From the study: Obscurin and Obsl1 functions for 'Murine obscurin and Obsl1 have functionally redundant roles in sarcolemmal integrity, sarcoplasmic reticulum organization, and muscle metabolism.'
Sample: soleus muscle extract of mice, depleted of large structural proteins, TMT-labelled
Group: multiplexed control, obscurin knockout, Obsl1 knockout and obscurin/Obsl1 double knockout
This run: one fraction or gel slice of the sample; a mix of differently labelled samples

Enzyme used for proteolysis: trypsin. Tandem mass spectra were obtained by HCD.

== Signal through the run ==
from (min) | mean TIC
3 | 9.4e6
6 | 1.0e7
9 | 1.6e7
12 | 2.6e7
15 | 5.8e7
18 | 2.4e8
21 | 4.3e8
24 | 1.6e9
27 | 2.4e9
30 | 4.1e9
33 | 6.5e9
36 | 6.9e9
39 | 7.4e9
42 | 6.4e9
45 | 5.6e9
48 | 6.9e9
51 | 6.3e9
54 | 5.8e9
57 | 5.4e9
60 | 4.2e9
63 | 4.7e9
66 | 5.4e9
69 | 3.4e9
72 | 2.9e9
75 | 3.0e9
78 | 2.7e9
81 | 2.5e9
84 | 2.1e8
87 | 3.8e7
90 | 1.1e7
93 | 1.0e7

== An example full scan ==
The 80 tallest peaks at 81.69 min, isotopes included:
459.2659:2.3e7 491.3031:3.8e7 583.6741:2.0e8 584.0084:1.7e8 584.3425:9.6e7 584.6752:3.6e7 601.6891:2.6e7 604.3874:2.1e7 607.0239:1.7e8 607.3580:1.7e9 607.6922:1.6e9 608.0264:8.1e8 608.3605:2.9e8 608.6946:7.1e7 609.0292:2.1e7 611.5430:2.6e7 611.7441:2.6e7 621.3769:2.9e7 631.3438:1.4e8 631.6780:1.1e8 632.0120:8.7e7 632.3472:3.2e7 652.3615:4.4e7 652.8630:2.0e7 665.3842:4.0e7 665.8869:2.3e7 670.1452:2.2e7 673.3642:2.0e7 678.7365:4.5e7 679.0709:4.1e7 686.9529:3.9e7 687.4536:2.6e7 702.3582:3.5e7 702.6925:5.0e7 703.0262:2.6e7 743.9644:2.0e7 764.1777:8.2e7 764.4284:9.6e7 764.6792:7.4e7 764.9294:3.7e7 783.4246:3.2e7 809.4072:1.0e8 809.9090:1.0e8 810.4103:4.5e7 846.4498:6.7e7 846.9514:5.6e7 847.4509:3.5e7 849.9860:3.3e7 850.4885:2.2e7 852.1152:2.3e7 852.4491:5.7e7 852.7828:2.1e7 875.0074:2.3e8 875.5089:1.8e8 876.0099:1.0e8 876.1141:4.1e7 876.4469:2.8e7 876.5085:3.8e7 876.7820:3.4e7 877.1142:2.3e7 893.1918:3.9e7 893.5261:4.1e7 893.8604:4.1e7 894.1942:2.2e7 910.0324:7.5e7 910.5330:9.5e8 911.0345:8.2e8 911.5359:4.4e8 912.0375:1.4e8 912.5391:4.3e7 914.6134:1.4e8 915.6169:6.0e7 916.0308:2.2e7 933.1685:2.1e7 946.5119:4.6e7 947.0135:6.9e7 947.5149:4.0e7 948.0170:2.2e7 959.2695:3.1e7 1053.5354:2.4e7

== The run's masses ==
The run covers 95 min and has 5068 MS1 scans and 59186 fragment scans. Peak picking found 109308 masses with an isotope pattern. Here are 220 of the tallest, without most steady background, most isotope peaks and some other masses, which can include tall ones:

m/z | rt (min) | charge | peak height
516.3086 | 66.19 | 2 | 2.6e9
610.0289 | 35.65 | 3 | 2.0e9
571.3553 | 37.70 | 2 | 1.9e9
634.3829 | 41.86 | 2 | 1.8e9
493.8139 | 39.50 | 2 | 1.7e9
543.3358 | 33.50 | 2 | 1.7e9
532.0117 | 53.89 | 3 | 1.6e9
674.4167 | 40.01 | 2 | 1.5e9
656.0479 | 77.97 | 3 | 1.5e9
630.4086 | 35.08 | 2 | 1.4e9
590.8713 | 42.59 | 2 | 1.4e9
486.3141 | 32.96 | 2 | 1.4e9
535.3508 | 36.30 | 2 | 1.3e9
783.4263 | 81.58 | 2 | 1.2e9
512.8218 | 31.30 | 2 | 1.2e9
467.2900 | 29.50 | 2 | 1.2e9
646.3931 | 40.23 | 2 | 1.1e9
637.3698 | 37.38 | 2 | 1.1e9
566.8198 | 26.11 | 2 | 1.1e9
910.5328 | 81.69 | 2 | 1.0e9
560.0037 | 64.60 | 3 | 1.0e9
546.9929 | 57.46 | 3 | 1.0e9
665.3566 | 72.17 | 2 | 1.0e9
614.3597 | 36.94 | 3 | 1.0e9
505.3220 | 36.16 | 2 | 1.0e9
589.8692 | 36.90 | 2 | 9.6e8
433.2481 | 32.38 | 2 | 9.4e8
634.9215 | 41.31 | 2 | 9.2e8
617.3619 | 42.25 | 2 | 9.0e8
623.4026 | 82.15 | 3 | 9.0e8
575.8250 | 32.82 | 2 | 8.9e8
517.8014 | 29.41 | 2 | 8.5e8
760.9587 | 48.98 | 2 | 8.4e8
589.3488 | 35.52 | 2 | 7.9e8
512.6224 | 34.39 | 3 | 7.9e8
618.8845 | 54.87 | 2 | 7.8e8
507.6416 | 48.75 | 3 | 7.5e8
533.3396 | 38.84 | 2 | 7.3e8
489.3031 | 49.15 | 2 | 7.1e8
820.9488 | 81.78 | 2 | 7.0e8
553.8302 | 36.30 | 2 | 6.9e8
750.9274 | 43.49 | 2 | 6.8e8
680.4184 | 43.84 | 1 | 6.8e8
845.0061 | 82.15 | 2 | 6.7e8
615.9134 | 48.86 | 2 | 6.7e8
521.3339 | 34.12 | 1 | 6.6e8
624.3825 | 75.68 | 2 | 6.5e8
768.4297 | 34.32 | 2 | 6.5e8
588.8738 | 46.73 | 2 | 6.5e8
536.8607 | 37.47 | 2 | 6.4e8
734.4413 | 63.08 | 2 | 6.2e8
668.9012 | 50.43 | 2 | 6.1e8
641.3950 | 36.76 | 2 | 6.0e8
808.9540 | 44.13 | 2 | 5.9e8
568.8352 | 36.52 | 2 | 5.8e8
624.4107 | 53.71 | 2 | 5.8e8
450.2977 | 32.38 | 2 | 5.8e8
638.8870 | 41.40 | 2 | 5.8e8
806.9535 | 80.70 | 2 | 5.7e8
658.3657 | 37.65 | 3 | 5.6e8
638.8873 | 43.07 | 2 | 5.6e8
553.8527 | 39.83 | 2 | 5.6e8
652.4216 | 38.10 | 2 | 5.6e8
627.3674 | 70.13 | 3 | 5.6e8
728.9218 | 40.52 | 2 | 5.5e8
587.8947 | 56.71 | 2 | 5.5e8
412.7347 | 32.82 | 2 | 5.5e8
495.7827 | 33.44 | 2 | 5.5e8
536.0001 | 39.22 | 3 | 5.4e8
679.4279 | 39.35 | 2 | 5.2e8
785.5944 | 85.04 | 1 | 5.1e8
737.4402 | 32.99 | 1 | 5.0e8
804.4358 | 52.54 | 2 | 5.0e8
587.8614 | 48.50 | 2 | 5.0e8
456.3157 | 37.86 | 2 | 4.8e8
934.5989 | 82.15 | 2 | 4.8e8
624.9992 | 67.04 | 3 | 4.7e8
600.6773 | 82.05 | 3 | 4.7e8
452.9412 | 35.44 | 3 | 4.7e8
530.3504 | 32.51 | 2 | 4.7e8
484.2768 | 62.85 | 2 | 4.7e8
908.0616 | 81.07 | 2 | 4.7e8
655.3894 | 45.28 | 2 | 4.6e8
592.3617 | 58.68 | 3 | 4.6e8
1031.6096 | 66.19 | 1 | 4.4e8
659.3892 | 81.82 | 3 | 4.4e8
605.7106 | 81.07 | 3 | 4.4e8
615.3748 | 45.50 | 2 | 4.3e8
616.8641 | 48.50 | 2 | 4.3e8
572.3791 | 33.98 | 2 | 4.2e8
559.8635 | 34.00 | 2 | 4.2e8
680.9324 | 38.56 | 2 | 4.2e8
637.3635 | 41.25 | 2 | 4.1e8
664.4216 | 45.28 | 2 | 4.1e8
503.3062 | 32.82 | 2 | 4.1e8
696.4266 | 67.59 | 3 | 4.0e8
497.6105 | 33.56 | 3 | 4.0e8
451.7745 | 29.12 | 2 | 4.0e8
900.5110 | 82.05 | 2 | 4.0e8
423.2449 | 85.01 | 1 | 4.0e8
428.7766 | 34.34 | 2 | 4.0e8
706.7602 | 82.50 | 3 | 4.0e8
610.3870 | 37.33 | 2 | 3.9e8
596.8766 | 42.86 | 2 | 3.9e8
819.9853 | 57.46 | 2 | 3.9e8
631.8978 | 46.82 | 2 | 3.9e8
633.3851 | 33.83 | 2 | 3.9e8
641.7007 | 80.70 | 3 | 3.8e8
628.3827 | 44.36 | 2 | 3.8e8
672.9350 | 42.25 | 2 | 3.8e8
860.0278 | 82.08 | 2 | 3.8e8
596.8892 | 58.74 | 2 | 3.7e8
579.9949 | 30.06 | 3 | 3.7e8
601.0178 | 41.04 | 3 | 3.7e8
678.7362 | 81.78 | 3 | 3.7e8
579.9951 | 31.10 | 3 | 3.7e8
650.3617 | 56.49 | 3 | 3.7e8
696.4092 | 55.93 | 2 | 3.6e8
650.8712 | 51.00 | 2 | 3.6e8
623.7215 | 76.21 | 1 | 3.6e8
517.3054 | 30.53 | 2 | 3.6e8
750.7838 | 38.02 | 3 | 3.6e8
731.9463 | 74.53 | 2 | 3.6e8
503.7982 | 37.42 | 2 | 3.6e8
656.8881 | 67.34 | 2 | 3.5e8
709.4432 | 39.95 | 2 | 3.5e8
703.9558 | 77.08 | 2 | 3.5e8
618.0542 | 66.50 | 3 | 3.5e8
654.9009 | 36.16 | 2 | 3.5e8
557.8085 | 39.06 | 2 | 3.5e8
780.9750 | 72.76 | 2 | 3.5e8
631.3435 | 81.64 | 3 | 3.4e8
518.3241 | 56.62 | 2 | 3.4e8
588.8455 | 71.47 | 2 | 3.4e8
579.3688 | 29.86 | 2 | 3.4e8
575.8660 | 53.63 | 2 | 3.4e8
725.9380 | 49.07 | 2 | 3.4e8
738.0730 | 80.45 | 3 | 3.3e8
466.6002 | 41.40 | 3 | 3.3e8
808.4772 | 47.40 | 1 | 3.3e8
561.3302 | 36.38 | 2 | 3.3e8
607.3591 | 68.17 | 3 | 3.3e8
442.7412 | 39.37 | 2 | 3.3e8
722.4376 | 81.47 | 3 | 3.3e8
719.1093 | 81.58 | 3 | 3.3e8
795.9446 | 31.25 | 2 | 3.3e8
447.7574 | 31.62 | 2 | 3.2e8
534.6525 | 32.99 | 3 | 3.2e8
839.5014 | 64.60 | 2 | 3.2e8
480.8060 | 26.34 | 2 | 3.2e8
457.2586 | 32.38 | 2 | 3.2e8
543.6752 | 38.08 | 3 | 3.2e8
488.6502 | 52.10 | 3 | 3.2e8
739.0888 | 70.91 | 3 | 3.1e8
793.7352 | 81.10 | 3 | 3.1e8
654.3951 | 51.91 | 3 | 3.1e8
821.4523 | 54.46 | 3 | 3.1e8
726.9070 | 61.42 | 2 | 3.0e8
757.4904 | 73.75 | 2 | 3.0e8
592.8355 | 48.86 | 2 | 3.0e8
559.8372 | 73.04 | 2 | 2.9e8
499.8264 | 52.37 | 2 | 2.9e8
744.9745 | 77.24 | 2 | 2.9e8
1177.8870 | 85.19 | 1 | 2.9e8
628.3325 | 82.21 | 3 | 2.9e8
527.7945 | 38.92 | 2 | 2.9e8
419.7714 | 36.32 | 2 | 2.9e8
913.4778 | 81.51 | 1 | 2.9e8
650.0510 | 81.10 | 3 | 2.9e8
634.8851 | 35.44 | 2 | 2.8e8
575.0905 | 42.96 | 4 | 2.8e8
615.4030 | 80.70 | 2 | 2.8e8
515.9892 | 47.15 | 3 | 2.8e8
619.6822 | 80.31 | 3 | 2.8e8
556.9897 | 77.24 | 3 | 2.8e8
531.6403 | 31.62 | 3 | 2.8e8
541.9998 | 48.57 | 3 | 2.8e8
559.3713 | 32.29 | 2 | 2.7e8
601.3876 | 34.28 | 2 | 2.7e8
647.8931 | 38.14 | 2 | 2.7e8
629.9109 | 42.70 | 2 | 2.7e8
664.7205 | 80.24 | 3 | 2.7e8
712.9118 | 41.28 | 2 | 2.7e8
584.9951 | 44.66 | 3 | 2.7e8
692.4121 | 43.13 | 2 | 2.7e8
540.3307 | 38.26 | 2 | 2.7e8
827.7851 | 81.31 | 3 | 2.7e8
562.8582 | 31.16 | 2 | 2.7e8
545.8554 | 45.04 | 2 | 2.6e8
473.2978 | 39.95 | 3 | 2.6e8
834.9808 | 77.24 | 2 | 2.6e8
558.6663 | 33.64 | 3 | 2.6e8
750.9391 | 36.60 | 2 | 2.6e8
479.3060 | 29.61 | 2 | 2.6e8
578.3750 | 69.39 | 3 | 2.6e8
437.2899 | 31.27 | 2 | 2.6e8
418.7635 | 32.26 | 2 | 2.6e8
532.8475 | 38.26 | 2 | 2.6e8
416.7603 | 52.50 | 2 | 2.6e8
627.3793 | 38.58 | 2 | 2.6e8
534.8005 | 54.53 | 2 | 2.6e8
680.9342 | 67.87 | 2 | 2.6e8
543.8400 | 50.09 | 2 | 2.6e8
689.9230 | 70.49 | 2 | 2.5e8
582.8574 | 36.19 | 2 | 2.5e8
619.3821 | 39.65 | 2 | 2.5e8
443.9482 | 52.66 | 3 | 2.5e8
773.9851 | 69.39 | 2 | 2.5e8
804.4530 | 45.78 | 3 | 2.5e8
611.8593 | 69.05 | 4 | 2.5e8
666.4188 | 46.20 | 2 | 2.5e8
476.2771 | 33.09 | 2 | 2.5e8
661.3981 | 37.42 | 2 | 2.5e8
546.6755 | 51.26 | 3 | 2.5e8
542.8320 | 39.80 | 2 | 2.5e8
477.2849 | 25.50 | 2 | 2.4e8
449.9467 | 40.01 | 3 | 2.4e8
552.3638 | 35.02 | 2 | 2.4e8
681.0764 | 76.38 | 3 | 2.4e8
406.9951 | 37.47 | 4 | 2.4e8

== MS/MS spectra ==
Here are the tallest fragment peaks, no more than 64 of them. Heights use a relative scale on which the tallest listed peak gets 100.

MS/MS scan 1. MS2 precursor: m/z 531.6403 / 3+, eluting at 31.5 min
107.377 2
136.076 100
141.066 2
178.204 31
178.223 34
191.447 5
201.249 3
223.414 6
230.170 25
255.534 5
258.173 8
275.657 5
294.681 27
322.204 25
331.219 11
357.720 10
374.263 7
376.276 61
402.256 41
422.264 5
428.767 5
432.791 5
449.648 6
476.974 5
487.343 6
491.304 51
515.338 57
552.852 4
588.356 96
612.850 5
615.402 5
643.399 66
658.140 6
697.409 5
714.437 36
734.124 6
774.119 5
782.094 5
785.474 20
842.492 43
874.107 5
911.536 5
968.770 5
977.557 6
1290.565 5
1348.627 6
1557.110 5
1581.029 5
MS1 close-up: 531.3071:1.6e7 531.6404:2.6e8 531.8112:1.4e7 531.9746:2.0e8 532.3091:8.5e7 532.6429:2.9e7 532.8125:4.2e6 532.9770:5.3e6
Candidate: [TMT6plex]-TAIQAAGYPDK[TMT6plex]
Posterior probability: 99%
Peak assignments:
136.076  Y immonium
588.356  y3
643.399  b4
376.276  y1
515.338  b3
491.304  y2
842.492  b7
402.256  b2
714.437  b5
294.681  y3 2+
230.170  whole tag
785.474  b6
331.219  b1
374.263  a2
487.343  a3
615.402  a4
697.409  b5-NH3

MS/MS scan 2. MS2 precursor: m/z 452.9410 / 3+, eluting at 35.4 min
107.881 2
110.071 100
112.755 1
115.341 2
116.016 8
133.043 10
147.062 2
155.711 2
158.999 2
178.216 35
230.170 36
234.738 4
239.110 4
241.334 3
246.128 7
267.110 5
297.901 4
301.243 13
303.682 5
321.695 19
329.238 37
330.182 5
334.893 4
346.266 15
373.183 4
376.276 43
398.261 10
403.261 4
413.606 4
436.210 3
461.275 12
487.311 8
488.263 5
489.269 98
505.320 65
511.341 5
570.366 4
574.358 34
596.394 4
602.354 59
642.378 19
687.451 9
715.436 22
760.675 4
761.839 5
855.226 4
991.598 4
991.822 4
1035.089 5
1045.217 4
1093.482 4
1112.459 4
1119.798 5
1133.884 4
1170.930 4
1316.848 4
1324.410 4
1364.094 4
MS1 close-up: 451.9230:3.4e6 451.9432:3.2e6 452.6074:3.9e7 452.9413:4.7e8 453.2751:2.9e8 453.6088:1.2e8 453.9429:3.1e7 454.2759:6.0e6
Candidate: [TMT6plex]-VC[Carbamidomethyl]LLHEK[TMT6plex]
Posterior probability: 98%
Peak assignments:
110.071  H immonium
489.269  b2
505.320  y2
602.354  b3
376.276  y1
329.238  b1
230.170  whole tag
574.358  a3
715.436  b4
642.378  y3
321.695  y3 2+
301.243  a1
461.275  a2
133.043  C(cam) immonium
487.311  y2-H2O
267.110  internal HE

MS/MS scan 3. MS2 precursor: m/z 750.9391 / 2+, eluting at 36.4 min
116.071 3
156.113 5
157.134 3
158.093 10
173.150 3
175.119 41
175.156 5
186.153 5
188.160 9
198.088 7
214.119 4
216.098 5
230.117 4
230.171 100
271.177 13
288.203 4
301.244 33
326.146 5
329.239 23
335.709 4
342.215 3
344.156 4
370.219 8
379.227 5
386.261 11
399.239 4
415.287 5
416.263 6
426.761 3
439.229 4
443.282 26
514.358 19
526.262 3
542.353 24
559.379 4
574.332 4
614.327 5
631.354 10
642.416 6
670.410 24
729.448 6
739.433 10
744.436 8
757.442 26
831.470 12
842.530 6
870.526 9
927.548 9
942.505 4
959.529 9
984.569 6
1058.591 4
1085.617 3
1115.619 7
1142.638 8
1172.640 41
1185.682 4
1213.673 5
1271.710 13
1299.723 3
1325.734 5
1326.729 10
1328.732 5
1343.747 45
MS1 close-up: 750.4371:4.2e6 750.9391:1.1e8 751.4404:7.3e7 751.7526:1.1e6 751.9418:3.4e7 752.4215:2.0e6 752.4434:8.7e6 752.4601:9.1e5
Candidate: [TMT6plex]-VGGVQSLGGTGALR
Posterior probability: 99%
Peak assignments:
230.171  whole tag
175.119  y1
1172.640  y13
301.244  a1
757.442  b6
443.282  b3
670.410  b5
542.353  b4
329.239  b1
514.358  a4
271.177  y2-NH3
831.470  y9
386.261  b2
739.433  b6-H2O
631.354  y7
158.093  y1-NH3
959.529  y10
927.548  b8
870.526  b7
1142.638  b11
744.436  y8
198.088  internal QS-H2O
1115.619  y12
416.263  y4
729.448  a6
842.530  a7
984.569  b9
642.416  a5
216.098  internal QS
614.327  y7-NH3
1213.673  b12
415.287  a3
214.119  internal GGV
574.332  y6
942.505  y10-NH3
399.239  y4-NH3
1185.682  a12
288.203  y2
1058.591  y11
342.215  y3-NH3
1085.617  b10

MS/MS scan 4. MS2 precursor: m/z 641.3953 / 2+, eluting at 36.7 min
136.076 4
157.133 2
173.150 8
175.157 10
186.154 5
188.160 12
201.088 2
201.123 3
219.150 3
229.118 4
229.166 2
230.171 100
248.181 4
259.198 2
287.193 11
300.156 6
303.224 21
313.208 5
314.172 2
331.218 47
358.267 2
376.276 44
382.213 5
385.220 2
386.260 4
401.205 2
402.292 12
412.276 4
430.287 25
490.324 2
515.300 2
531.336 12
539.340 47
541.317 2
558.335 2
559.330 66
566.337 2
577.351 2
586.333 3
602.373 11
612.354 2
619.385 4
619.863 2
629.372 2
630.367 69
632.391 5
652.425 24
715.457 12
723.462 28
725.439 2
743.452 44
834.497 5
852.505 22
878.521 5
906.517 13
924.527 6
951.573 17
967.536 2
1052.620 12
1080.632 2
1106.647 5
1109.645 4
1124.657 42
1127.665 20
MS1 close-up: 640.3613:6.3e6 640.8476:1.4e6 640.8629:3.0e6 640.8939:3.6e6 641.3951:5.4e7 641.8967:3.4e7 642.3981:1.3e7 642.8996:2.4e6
Candidate: [TMT6plex]-TVEALYK[TMT6plex]
Posterior probability: 99%
Peak assignments:
230.171  whole tag
630.367  b4
559.330  b3
331.218  b1
539.340  y2
376.276  y1
743.452  b5
723.462  y4
430.287  b2
652.425  y3
852.505  y5
303.224  a1
951.573  y6
906.517  b6
531.336  a3
402.292  a2
715.457  a5
602.373  a4
300.156  internal VEA
632.391  precursor-H2O 2+
878.521  a6
834.497  y5-H2O
412.276  b2-H2O
229.118  internal VE
136.076  Y immonium
201.123  internal VE-CO
358.267  y1-H2O
612.354  b4-H2O
314.172  internal EAL
541.317  b3-H2O
201.088  internal EA
725.439  b5-H2O

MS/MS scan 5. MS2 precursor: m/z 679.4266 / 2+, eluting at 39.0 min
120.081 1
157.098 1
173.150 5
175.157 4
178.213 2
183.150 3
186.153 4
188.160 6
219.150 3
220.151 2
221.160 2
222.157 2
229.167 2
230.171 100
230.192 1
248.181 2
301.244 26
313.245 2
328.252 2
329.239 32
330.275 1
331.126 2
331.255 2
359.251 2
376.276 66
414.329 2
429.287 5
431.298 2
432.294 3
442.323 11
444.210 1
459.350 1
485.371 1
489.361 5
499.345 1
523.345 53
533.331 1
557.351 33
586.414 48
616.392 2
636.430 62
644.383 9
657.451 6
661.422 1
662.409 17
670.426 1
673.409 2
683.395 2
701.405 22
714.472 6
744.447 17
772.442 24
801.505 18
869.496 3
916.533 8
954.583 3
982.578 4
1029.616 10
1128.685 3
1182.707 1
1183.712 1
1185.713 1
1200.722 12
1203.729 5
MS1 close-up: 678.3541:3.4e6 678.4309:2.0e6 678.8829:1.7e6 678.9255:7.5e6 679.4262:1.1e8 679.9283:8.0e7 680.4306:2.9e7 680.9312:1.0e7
Candidate: [TMT6plex]-VLDSGAPIK[TMT6plex]
Posterior probability: 99%
Peak assignments:
230.171  whole tag
376.276  y1
586.414  y3
557.351  b3
329.239  b1
301.244  a1
772.442  b6
701.405  b5
801.505  y6
744.447  a6
442.323  b2
1029.616  y8
644.383  b4
916.533  y7
714.472  y5
657.451  y4
489.361  y2
982.578  b8
869.496  b7
954.583  a8
414.329  a2
683.395  b5-H2O
673.409  a5
616.392  a4
359.251  y1-NH3
331.126  internal DSGA
670.426  precursor-H2O 2+

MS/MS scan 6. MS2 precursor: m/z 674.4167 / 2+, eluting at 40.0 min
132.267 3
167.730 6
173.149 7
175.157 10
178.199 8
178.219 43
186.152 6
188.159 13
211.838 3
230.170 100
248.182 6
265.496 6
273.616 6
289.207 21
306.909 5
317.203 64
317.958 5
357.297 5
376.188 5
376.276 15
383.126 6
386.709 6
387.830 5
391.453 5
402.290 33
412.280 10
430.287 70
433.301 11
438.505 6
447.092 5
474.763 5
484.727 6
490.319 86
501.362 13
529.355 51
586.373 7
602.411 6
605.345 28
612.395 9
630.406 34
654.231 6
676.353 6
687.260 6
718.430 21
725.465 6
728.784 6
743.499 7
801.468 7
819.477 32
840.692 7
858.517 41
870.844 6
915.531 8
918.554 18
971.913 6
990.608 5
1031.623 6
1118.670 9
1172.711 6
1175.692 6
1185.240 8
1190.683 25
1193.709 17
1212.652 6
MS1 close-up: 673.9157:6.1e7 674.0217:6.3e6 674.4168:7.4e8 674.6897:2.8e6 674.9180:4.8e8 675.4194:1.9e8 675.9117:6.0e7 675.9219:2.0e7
Candidate: [TMT6plex]-SLVTLDGGK[TMT6plex]
Posterior probability: 99%
Peak assignments:
230.170  whole tag
490.319  y3
430.287  b2
317.203  b1
529.355  b3
858.517  b6
630.406  b4
402.290  a2
819.477  y6
605.345  y4
718.430  y5
289.207  a1
918.554  y7
376.276  y1
501.362  a3
433.301  y2
412.280  b2-H2O
612.395  b4-H2O
915.531  b7
801.468  y6-H2O
743.499  b5
1031.623  y8
602.411  a4
725.465  b5-H2O

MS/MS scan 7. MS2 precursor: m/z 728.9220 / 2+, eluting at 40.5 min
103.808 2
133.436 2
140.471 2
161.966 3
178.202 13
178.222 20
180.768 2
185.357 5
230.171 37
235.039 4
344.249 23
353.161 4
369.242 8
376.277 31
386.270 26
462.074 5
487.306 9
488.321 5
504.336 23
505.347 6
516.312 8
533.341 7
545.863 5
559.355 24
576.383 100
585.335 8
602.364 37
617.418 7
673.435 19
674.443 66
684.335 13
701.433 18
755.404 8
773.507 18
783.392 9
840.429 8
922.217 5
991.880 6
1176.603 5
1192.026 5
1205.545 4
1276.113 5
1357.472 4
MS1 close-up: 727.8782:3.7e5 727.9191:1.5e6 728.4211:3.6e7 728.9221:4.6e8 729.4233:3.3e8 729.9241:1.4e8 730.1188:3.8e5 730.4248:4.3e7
Candidate: [TMT6plex]-RFC[Trioxidation]VGLQK[TMT6plex]
Posterior probability: 90%
Peak assignments:
674.443  y4
230.171  whole tag
376.277  y1
386.270  b1
504.336  y2
773.507  y5
684.335  b3
487.306  y2-NH3
516.312  b2-NH3
840.429  b5
617.418  y3
533.341  b2
505.347  a2

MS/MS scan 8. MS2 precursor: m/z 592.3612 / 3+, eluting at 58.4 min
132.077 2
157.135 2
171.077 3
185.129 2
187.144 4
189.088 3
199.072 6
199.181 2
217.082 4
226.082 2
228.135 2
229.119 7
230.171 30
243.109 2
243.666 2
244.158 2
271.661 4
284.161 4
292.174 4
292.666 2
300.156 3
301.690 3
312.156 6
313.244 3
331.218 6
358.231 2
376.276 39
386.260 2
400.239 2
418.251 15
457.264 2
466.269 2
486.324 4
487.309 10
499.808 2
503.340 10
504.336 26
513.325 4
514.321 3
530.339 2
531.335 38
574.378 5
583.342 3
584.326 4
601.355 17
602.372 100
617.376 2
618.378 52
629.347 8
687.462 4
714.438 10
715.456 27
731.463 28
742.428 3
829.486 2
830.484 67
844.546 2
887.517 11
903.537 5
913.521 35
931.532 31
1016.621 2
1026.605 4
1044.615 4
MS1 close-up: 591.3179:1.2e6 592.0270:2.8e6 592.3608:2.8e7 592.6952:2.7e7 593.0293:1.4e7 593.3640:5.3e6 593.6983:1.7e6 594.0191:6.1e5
Candidate: [TMT6plex]-TSIAIDTIINQK[TMT6plex]
Posterior probability: 99%
Peak assignments:
602.372  b4
830.484  b6
618.378  y3
376.276  y1
531.335  b3
913.521  b7-H2O
931.532  b7
230.171  whole tag
731.463  y4
715.456  b5
504.336  y2
601.355  y3-NH3
418.251  b2
503.340  a3
714.438  y4-NH3
487.309  y2-NH3
229.119  internal ID
331.218  b1
199.072  internal DT-H2O
903.537  a7
574.378  a4
687.462  a5
1026.605  b8-H2O
1044.615  b8
217.082  internal DT
486.324  y2-H2O
513.325  b3-H2O
300.156  internal AID
189.088  internal DT-CO
157.135  internal IA-CO
185.129  internal IA
228.135  internal IN
1016.621  a8
400.239  b2-H2O
844.546  y5
244.158  y2-NH3 2+
243.109  internal NQ

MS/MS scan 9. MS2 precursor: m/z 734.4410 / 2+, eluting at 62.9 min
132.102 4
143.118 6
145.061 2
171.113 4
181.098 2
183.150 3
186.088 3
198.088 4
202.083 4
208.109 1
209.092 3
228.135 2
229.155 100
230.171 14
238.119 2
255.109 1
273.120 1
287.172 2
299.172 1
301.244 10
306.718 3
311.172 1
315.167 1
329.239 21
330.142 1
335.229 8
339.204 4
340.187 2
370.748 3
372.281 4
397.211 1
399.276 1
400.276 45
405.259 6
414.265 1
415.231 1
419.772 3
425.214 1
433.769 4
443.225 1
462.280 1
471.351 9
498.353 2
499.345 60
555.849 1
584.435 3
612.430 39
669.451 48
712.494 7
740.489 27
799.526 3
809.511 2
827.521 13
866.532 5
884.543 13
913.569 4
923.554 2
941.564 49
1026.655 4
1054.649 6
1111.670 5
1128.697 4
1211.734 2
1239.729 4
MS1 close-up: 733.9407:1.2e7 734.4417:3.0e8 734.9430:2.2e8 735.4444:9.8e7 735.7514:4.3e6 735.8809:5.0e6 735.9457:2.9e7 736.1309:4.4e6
Candidate: [TMT6plex]-VAVLGASGGIGQPL
Posterior probability: 99%
Peak assignments:
229.155  y2
499.345  b3
941.564  b9
669.451  b5
400.276  b2
612.430  b4
740.489  b6
329.239  b1
230.171  whole tag
884.543  b8
827.521  b7
301.244  a1
471.351  a3
712.494  a6
1054.649  b10
143.118  internal AV-CO
1111.670  b11
866.532  b8-H2O
1026.655  a10
372.281  a2
913.569  a9
171.113  internal AV
132.102  y1
202.083  internal SGG
1239.729  b12
339.204  y3-H2O
584.435  a4
799.526  a7
186.088  internal GQ
340.187  y3-NH3
923.554  b9-H2O
809.511  b7-H2O
1211.734  a12
228.135  internal GGI
145.061  internal SG
299.172  internal IGQ
273.120  internal GASG
315.167  internal SGGI
397.211  y4-NH3

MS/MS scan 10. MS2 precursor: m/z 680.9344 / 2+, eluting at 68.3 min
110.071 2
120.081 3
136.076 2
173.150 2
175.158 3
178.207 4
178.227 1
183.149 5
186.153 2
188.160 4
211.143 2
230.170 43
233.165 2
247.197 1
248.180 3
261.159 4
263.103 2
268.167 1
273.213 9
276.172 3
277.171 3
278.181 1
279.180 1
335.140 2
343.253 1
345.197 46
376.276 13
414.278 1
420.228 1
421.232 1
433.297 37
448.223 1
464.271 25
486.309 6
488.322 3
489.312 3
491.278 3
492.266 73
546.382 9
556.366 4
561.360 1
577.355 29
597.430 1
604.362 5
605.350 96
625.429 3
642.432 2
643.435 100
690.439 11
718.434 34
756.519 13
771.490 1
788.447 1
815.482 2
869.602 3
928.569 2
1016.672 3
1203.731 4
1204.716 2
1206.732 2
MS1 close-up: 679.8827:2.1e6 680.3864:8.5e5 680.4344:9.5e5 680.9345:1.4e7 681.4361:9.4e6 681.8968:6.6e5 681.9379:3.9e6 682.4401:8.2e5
Candidate: [TMT6plex]-DFLIPIGK[TMT6plex]
Posterior probability: 99%
Peak assignments:
643.435  y4
605.350  b3
492.266  b2
345.197  b1
230.170  whole tag
433.297  y2
718.434  b4
577.355  a3
464.271  a2
756.519  y5
376.276  y1
690.439  a4
546.382  y3
183.149  internal IP-CO
261.159  internal FL
120.081  F immonium
1016.672  y7
869.602  y6
211.143  internal IP
233.165  internal FL-CO
815.482  b5
928.569  b6
268.167  internal PIG

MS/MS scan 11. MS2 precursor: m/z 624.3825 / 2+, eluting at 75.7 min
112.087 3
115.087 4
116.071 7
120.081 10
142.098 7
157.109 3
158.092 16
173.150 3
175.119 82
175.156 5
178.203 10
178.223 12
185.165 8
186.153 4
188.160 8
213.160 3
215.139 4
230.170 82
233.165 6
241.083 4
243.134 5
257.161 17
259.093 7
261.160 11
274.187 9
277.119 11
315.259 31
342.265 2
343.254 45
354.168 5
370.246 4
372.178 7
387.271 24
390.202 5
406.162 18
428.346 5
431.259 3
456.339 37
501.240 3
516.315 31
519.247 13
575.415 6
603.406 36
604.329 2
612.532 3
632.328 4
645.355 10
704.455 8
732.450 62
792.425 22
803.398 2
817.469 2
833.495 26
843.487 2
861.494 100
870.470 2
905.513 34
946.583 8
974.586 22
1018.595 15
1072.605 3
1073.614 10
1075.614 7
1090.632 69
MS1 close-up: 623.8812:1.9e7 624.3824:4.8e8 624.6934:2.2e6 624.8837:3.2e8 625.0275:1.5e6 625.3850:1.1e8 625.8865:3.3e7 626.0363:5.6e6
Candidate: [TMT6plex]-LLFEELVR
Posterior probability: 99%
Peak assignments:
861.494  b5
230.170  whole tag
175.119  y1
732.450  b4
343.254  b1
456.339  b2
603.406  b3
905.513  y7
516.315  y4
315.259  a1
833.495  a5
387.271  y3
974.586  b6
792.425  y6
406.162  internal FEE
257.161  y2-NH3
158.092  y1-NH3
519.247  internal LFEE
277.119  internal FE
261.160  internal LF
120.081  F immonium
645.355  y5
274.187  y2
946.583  a6
704.455  a4
185.165  internal LV-CO
259.093  internal EE
372.178  internal EEL
575.415  a3
233.165  internal LF-CO
390.202  internal LFE
354.168  internal EEL-H2O
243.134  internal EL
428.346  a2
215.139  internal EL-CO
370.246  y3-NH3
241.083  internal EE-H2O
213.160  internal LV
112.087  R-NH3 immonium
157.109  y1-H2O
843.487  b5-H2O

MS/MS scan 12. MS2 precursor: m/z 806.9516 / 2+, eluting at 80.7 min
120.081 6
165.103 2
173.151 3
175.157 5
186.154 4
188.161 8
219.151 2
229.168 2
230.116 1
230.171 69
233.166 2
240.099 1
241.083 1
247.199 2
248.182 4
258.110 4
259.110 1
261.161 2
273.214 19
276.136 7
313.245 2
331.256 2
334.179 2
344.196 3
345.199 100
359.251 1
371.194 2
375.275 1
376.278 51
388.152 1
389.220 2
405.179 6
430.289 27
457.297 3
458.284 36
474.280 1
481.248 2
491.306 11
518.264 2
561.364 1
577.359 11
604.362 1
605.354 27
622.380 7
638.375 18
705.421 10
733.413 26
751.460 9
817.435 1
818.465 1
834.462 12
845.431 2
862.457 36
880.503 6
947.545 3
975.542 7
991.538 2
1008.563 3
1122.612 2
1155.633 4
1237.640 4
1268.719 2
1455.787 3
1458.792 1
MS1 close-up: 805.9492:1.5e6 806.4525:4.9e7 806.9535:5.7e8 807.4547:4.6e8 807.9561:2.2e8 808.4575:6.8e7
Candidate: [TMT6plex]-DIFQEIFDK[TMT6plex]
Posterior probability: 99%
Peak assignments:
345.199  b1
230.171  whole tag
376.278  y1
458.284  b2
862.457  b5
430.289  a2
605.354  b3
733.413  b4
638.375  y3
834.462  a5
491.306  y2
577.359  a3
705.421  a4
751.460  y4
975.542  b6
276.136  internal FQ
120.081  F immonium
405.179  internal FQE
880.503  y5
258.110  internal QE
1237.640  b8
1155.633  y7
1008.563  y6
947.545  a6
991.538  y6-NH3
518.264  internal IFQE
233.166  internal IF-CO
371.194  internal QEI
1122.612  b7
845.431  b5-NH3
261.161  internal IF
1268.719  y8
389.220  internal IFQ
359.251  y1-NH3
230.116  internal QE-CO
240.099  internal QE-H2O
474.280  y2-NH3

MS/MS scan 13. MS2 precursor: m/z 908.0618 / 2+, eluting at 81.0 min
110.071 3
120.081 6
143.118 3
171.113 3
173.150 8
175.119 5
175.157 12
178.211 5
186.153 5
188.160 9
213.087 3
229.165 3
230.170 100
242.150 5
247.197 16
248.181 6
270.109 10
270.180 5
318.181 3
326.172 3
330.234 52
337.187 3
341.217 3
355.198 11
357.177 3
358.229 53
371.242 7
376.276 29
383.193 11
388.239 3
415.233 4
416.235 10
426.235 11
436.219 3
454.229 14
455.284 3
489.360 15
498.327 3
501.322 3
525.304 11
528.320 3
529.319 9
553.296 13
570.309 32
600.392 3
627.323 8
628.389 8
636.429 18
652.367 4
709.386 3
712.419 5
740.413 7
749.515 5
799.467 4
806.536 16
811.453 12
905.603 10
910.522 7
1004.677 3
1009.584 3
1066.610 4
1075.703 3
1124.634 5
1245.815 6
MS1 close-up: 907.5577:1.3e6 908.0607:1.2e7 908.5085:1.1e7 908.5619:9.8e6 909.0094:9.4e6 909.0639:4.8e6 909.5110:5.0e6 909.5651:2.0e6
Candidate: [TMT6plex]-QPDGIAVVGIFLK[TMT6plex]
Posterior probability: 99%
Peak assignments:
230.170  whole tag
358.229  b1
330.234  a1
570.309  b3
376.276  y1
636.429  y3
806.536  y5
489.360  y2
454.229  internal PDGIA
553.296  internal PDGIAV
811.453  b6
383.193  internal PDGI
270.109  internal PDG
905.603  y6
740.413  b5
910.522  b7
120.081  F immonium
1245.815  y10
712.419  a5
270.180  internal AVV
242.150  internal GIA
749.515  y4
1066.610  b9
1075.703  y8
1004.677  y7
143.118  internal GI-CO
171.113  internal GI
357.177  internal DGIA
341.217  internal GIAV
213.087  internal PD
318.181  internal GIF
455.284  b2
1009.584  b8

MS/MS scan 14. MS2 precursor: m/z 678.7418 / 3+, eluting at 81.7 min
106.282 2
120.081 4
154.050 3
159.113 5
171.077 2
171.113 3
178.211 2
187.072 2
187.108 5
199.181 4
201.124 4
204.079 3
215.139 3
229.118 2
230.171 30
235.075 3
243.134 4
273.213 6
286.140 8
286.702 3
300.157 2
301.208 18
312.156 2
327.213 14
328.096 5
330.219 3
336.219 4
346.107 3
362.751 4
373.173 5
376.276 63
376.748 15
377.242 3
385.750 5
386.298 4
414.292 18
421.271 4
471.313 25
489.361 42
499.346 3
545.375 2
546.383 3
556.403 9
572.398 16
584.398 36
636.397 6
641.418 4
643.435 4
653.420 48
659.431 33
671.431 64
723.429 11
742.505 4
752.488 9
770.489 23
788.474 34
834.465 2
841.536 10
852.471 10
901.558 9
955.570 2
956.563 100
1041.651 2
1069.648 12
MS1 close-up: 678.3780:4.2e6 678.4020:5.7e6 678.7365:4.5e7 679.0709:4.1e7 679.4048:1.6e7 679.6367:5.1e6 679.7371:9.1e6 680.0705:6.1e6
Candidate: [TMT6plex]-AIGLSVADLIESM[Oxidation]LK[TMT6plex]
Posterior probability: 90%
Peak assignments:
956.563  b8
671.431  b5
376.276  y1
653.420  b5-H2O
489.361  y2
584.398  b4
788.474  y5-CH4SO
659.431  y4-CH4SO
230.171  whole tag
471.313  b3
414.292  b2
301.208  b1
572.398  y3-CH4SO
1069.648  b9
723.429  y4
852.471  y5
841.536  b7
901.558  y6-CH4SO
556.403  a4
752.488  b6-H2O
286.140  internal VAD
273.213  a1
636.397  y3
373.173  internal SVAD
159.113  internal SV-CO
187.108  internal SV
201.124  internal LS
643.435  a5
386.298  a2
243.134  internal IE
215.139  internal IE-CO
235.075  internal SM[Oxidation]
171.113  internal IG
229.118  internal DL
187.072  internal AD
834.465  y5-H2O
1041.651  a9
300.157  internal ADL

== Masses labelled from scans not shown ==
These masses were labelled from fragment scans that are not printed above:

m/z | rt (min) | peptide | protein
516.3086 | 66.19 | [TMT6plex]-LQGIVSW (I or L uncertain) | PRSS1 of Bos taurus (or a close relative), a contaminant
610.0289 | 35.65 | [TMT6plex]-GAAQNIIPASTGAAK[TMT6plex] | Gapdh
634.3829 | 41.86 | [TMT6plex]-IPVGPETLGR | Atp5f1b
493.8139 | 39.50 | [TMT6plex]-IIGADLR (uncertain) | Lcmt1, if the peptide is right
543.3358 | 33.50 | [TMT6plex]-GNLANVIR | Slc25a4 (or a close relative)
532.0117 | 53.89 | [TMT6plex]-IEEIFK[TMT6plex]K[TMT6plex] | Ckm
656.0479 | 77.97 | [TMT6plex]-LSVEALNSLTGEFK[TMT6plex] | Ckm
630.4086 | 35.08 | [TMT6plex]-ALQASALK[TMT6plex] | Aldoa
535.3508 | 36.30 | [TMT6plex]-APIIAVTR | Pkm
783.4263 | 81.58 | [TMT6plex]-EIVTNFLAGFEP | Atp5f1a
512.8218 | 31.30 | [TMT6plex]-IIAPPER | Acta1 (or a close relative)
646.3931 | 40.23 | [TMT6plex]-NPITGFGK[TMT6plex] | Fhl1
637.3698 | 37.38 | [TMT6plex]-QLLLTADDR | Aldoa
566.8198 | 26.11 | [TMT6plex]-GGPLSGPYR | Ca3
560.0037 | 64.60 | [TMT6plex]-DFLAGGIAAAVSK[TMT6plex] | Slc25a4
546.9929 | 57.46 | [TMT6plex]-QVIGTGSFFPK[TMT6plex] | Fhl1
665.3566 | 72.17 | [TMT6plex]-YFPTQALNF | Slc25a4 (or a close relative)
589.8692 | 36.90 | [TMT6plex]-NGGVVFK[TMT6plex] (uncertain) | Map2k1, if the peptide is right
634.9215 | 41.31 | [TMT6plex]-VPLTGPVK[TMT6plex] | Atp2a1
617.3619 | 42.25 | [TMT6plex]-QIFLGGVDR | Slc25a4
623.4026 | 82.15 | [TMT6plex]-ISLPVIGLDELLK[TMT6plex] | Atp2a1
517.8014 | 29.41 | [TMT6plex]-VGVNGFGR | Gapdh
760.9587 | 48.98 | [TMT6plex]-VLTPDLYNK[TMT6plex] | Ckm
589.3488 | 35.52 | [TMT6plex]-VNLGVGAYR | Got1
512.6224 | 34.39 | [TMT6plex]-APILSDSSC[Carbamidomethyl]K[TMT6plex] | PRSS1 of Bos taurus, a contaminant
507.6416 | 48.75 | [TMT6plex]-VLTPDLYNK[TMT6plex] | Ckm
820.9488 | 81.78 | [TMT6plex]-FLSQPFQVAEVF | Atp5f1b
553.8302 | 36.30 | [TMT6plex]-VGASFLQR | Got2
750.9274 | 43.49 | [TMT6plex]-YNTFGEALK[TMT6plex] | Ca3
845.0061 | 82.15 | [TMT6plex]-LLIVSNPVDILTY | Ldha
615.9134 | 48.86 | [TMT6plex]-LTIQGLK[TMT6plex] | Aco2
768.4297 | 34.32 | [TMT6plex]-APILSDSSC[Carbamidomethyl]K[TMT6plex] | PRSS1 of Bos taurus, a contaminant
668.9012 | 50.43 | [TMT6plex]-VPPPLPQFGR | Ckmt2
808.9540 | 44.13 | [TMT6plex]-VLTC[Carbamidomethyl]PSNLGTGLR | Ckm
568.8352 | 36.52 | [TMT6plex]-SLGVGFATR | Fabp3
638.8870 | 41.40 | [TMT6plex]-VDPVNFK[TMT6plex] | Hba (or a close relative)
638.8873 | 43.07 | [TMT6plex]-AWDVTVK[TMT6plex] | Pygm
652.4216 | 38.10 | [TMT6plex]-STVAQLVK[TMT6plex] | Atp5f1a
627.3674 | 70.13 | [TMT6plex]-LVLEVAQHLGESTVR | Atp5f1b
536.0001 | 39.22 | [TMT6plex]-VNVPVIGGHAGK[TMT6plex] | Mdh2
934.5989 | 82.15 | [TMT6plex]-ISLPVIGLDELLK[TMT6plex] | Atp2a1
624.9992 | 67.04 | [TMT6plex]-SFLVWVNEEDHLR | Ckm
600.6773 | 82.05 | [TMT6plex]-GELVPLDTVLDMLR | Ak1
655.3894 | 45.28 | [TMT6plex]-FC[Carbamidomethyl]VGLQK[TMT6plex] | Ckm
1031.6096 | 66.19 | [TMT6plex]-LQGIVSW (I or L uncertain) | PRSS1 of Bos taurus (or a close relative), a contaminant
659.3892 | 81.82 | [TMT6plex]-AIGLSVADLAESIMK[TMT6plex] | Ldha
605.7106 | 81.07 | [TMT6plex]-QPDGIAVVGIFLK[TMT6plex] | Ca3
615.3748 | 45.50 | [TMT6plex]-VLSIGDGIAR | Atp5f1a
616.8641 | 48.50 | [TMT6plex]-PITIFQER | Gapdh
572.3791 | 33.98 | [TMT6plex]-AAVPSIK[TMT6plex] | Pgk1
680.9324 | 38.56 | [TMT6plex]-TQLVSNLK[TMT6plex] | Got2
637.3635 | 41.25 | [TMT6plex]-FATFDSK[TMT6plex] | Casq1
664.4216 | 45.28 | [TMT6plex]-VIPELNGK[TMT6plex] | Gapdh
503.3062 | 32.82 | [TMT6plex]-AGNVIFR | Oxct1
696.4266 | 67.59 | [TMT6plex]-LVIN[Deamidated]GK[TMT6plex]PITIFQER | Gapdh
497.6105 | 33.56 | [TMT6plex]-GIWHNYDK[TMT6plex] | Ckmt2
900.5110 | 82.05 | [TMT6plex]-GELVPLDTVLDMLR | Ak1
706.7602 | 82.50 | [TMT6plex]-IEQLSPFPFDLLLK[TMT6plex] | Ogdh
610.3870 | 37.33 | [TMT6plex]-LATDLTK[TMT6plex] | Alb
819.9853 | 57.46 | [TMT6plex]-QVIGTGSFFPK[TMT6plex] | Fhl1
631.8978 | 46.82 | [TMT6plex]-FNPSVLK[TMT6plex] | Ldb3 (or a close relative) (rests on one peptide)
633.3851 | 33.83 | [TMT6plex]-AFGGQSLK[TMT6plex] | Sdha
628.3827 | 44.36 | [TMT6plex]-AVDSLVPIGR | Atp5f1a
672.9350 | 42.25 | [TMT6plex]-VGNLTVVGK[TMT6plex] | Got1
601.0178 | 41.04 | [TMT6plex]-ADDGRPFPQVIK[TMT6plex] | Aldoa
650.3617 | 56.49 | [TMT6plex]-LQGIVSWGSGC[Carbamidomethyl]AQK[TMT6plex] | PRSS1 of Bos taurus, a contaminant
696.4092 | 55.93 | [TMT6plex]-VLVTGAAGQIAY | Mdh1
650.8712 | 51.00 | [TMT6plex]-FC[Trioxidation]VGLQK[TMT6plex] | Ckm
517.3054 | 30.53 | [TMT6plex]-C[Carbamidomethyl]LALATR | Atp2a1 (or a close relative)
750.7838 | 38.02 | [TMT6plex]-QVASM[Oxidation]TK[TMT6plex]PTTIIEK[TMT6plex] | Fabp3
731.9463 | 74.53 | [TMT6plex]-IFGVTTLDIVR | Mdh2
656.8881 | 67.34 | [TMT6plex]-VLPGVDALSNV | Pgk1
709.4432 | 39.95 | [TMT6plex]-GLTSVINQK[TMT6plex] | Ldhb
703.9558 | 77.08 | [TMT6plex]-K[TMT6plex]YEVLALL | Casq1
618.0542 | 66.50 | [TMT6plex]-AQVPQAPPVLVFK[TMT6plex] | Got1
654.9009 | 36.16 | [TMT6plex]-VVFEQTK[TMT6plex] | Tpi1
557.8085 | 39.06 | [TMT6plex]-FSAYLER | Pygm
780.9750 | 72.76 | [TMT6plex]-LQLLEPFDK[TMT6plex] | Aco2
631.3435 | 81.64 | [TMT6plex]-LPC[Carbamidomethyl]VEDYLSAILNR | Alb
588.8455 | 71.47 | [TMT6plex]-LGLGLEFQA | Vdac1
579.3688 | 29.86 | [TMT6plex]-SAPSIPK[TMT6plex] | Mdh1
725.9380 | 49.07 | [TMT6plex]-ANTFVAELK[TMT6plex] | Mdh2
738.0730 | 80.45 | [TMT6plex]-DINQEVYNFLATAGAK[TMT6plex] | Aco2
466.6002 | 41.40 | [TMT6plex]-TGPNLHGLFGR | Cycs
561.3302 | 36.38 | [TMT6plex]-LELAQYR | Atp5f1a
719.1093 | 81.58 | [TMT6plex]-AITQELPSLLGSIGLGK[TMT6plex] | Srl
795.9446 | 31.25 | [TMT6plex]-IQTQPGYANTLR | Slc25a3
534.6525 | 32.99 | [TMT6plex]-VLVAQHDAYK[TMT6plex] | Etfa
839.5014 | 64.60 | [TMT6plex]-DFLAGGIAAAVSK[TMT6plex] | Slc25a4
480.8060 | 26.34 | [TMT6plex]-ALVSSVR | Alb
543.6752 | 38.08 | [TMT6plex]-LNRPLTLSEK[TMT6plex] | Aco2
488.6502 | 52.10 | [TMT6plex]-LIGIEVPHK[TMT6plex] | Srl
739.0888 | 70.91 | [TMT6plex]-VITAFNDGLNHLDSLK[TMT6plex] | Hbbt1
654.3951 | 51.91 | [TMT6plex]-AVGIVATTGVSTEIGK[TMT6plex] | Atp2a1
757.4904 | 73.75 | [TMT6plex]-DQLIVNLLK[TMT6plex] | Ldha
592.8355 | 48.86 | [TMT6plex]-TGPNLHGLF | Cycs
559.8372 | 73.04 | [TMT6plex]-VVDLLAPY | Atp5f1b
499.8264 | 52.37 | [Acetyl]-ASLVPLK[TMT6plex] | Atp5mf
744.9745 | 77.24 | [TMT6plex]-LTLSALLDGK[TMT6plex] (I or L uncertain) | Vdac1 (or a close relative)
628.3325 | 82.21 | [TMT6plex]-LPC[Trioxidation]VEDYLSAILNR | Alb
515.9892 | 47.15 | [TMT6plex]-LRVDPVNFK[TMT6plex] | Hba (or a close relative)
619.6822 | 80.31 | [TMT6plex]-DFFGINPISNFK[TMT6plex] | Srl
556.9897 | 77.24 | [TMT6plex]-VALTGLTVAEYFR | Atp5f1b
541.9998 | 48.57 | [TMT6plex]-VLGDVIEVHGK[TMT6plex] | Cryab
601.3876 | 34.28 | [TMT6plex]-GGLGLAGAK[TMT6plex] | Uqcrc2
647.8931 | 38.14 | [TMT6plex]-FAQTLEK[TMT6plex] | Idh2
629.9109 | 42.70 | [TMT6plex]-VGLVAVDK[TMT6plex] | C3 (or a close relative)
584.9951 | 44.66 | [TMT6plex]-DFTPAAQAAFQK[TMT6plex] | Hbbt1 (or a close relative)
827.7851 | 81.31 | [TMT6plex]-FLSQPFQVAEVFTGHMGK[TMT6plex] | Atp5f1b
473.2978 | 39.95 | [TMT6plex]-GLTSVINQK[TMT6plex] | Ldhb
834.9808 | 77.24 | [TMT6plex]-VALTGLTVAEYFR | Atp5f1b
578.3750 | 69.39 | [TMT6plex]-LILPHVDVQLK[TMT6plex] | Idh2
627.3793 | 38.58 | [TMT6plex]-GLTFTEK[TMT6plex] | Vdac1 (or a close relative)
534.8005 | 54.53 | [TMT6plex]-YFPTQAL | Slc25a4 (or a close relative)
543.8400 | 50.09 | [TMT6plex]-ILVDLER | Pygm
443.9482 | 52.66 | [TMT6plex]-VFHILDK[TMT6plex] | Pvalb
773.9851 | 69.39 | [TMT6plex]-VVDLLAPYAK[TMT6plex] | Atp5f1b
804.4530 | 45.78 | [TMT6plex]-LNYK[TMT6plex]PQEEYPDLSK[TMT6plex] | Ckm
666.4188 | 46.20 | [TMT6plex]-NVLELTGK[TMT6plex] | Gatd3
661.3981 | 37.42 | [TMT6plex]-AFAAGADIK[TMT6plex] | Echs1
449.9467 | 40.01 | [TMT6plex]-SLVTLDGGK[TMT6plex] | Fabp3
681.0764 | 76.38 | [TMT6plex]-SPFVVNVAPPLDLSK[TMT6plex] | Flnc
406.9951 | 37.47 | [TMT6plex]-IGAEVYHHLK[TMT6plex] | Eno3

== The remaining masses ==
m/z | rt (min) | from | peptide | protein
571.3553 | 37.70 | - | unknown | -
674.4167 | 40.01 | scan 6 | [TMT6plex]-SLVTLDGGK[TMT6plex] | Fabp3
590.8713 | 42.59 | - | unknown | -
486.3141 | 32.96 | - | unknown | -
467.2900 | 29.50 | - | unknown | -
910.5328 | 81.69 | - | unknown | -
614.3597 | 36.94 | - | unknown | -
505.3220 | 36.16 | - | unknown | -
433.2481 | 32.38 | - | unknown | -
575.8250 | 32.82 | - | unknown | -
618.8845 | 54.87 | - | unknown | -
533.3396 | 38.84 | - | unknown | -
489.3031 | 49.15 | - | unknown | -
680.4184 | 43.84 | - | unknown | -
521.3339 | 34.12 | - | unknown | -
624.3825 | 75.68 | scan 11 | [TMT6plex]-LLFEELVR | a variant or close relative of Pkm
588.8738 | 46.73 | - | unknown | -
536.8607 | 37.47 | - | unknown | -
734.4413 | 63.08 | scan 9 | [TMT6plex]-VAVLGASGGIGQPL | Mdh2
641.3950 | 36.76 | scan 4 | [TMT6plex]-TVEALYK[TMT6plex] | Slc25a3
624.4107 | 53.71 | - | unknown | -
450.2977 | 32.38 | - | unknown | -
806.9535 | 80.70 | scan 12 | [TMT6plex]-DIFQEIFDK[TMT6plex] | Idh2
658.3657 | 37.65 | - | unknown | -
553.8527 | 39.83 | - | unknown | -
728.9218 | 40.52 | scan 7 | [TMT6plex]-RFC[Trioxidation]VGLQK[TMT6plex] | Ckm
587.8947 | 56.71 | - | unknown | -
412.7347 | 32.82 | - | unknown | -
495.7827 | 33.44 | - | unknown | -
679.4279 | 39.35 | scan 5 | [TMT6plex]-VLDSGAPIK[TMT6plex] | Atp5f1b
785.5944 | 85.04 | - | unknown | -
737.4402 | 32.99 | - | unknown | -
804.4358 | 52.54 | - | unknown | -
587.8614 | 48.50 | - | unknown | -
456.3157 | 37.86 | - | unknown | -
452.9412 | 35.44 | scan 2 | [TMT6plex]-VC[Carbamidomethyl]LLHEK[TMT6plex] | Alb
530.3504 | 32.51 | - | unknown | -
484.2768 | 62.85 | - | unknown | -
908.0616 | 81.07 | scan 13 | [TMT6plex]-QPDGIAVVGIFLK[TMT6plex] | Ca3
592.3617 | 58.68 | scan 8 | [TMT6plex]-TSIAIDTIINQK[TMT6plex] | Atp5f1a
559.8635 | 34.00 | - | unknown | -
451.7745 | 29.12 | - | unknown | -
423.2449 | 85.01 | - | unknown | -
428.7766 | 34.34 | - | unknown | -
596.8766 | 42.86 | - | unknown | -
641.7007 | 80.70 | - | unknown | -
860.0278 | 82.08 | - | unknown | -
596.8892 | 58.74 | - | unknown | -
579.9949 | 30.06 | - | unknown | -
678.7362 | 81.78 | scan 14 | [TMT6plex]-AIGLSVADLIESM[Oxidation]LK[TMT6plex] | Ldhb
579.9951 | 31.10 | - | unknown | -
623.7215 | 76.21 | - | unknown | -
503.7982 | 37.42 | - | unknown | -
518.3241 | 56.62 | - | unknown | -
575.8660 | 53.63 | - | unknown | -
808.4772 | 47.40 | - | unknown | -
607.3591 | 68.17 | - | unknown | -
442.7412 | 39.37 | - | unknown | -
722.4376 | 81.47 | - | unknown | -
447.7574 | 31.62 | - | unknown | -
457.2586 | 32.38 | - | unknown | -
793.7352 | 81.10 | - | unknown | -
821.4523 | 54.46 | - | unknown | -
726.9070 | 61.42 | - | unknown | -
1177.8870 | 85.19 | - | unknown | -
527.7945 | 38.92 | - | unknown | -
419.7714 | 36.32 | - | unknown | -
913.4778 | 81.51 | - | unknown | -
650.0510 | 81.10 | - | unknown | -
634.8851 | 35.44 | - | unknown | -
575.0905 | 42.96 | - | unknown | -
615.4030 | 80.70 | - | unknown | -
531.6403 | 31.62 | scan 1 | [TMT6plex]-TAIQAAGYPDK[TMT6plex] | Eno3
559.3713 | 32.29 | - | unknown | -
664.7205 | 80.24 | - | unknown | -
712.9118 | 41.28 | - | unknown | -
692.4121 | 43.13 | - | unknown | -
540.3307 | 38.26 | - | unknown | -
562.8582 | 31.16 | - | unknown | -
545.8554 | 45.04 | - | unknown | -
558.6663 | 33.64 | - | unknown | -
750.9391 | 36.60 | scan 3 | [TMT6plex]-VGGVQSLGGTGALR | Got1
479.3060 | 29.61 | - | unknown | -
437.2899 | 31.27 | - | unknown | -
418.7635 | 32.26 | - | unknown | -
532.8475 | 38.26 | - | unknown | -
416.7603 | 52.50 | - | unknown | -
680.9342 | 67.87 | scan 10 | [TMT6plex]-DFLIPIGK[TMT6plex] | Pdhb
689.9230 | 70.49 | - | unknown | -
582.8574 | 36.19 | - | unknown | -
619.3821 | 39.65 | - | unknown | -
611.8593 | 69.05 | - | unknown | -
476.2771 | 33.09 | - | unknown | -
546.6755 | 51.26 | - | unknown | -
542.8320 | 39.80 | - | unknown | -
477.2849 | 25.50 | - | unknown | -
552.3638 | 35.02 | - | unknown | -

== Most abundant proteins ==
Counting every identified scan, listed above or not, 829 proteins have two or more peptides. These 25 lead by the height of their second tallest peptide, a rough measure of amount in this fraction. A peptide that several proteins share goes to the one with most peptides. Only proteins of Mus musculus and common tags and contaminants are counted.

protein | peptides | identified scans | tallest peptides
Creatine kinase M-type (Ckm, P07310) | 28 | 375 | 1.6e9 1.5e9 8.4e8
ATP synthase F(1) complex subunit alpha, mitochondrial (Atp5f1a, Q03265) | 30 | 151 | 1.5e9 1.2e9 5.6e8
Carbonic anhydrase 3 (Ca3, P16015) | 21 | 146 | 1.7e9 1.1e9 6.8e8
Fructose-bisphosphate aldolase A (Aldoa, P05064) | 31 | 123 | 1.4e9 1.1e9 7.7e8
ADP/ATP translocase 1 (Slc25a4, P48962) | 35 | 244 | 1.7e9 1.0e9 1.0e9
Four and a half LIM domains protein 1 (Fhl1, P97447) | 20 | 125 | 1.1e9 1.0e9 1.6e8
Sarcoplasmic/endoplasmic reticulum calcium ATPase 1 (Atp2a1, Q8R429) | 41 | 506 | 9.2e8 9.0e8 3.6e8
Glyceraldehyde-3-phosphate dehydrogenase (Gapdh, P16858) | 36 | 620 | 2.0e9 8.5e8 5.4e8
Serine protease 1 (PRSS1, P00760, Bos taurus), a common contaminant | 54 | 590 | 2.6e9 7.9e8 3.7e8
Citrate synthase, mitochondrial (Cs, Q9CZU6) | 19 | 106 | 8.5e8 7.8e8 2.4e8
ATP synthase F(1) complex catalytic subunit beta, mitochondrial (Atp5f1b, P56480) | 34 | 301 | 1.8e9 7.0e8 5.6e8
Pyruvate kinase PKM (Pkm, P52480) | 29 | 126 | 1.3e9 6.5e8 2.0e8
Fatty acid-binding protein, heart (Fabp3, P11404) | 12 | 157 | 1.5e9 5.8e8 3.6e8
Malate dehydrogenase, mitochondrial (Mdh2, P08249) | 21 | 180 | 6.2e8 5.4e8 3.6e8
L-lactate dehydrogenase A chain (Ldha, P06151) | 17 | 82 | 6.7e8 4.4e8 3.0e8
Aspartate aminotransferase, mitochondrial (Got2, P05202) | 31 | 144 | 6.9e8 4.2e8 1.8e8
Creatine kinase S-type, mitochondrial (Ckmt2, Q6P8J7) | 18 | 177 | 6.1e8 4.0e8 2.1e8
Albumin (Alb, P07724) | 31 | 116 | 4.7e8 3.9e8 3.4e8
Aspartate aminotransferase, cytoplasmic (Got1, P05201) | 27 | 145 | 7.9e8 3.8e8 3.5e8
Aconitate hydratase, mitochondrial (Aco2, Q99KI0) | 34 | 162 | 6.7e8 3.7e8 3.5e8
Glycogen phosphorylase, muscle form (Pygm, Q9WUB3) | 53 | 216 | 5.6e8 3.5e8 2.6e8
Phosphoglycerate kinase 1 (Pgk1, P09411) | 19 | 175 | 4.2e8 3.5e8 2.3e8
L-lactate dehydrogenase B chain (Ldhb, P16125) | 14 | 77 | 3.7e8 3.5e8 1.7e8
Calsequestrin-1 (Casq1, O09165) | 15 | 54 | 4.1e8 3.5e8 1.5e8
Malate dehydrogenase, cytoplasmic (Mdh1, P14152) | 14 | 71 | 3.6e8 3.4e8 3.4e8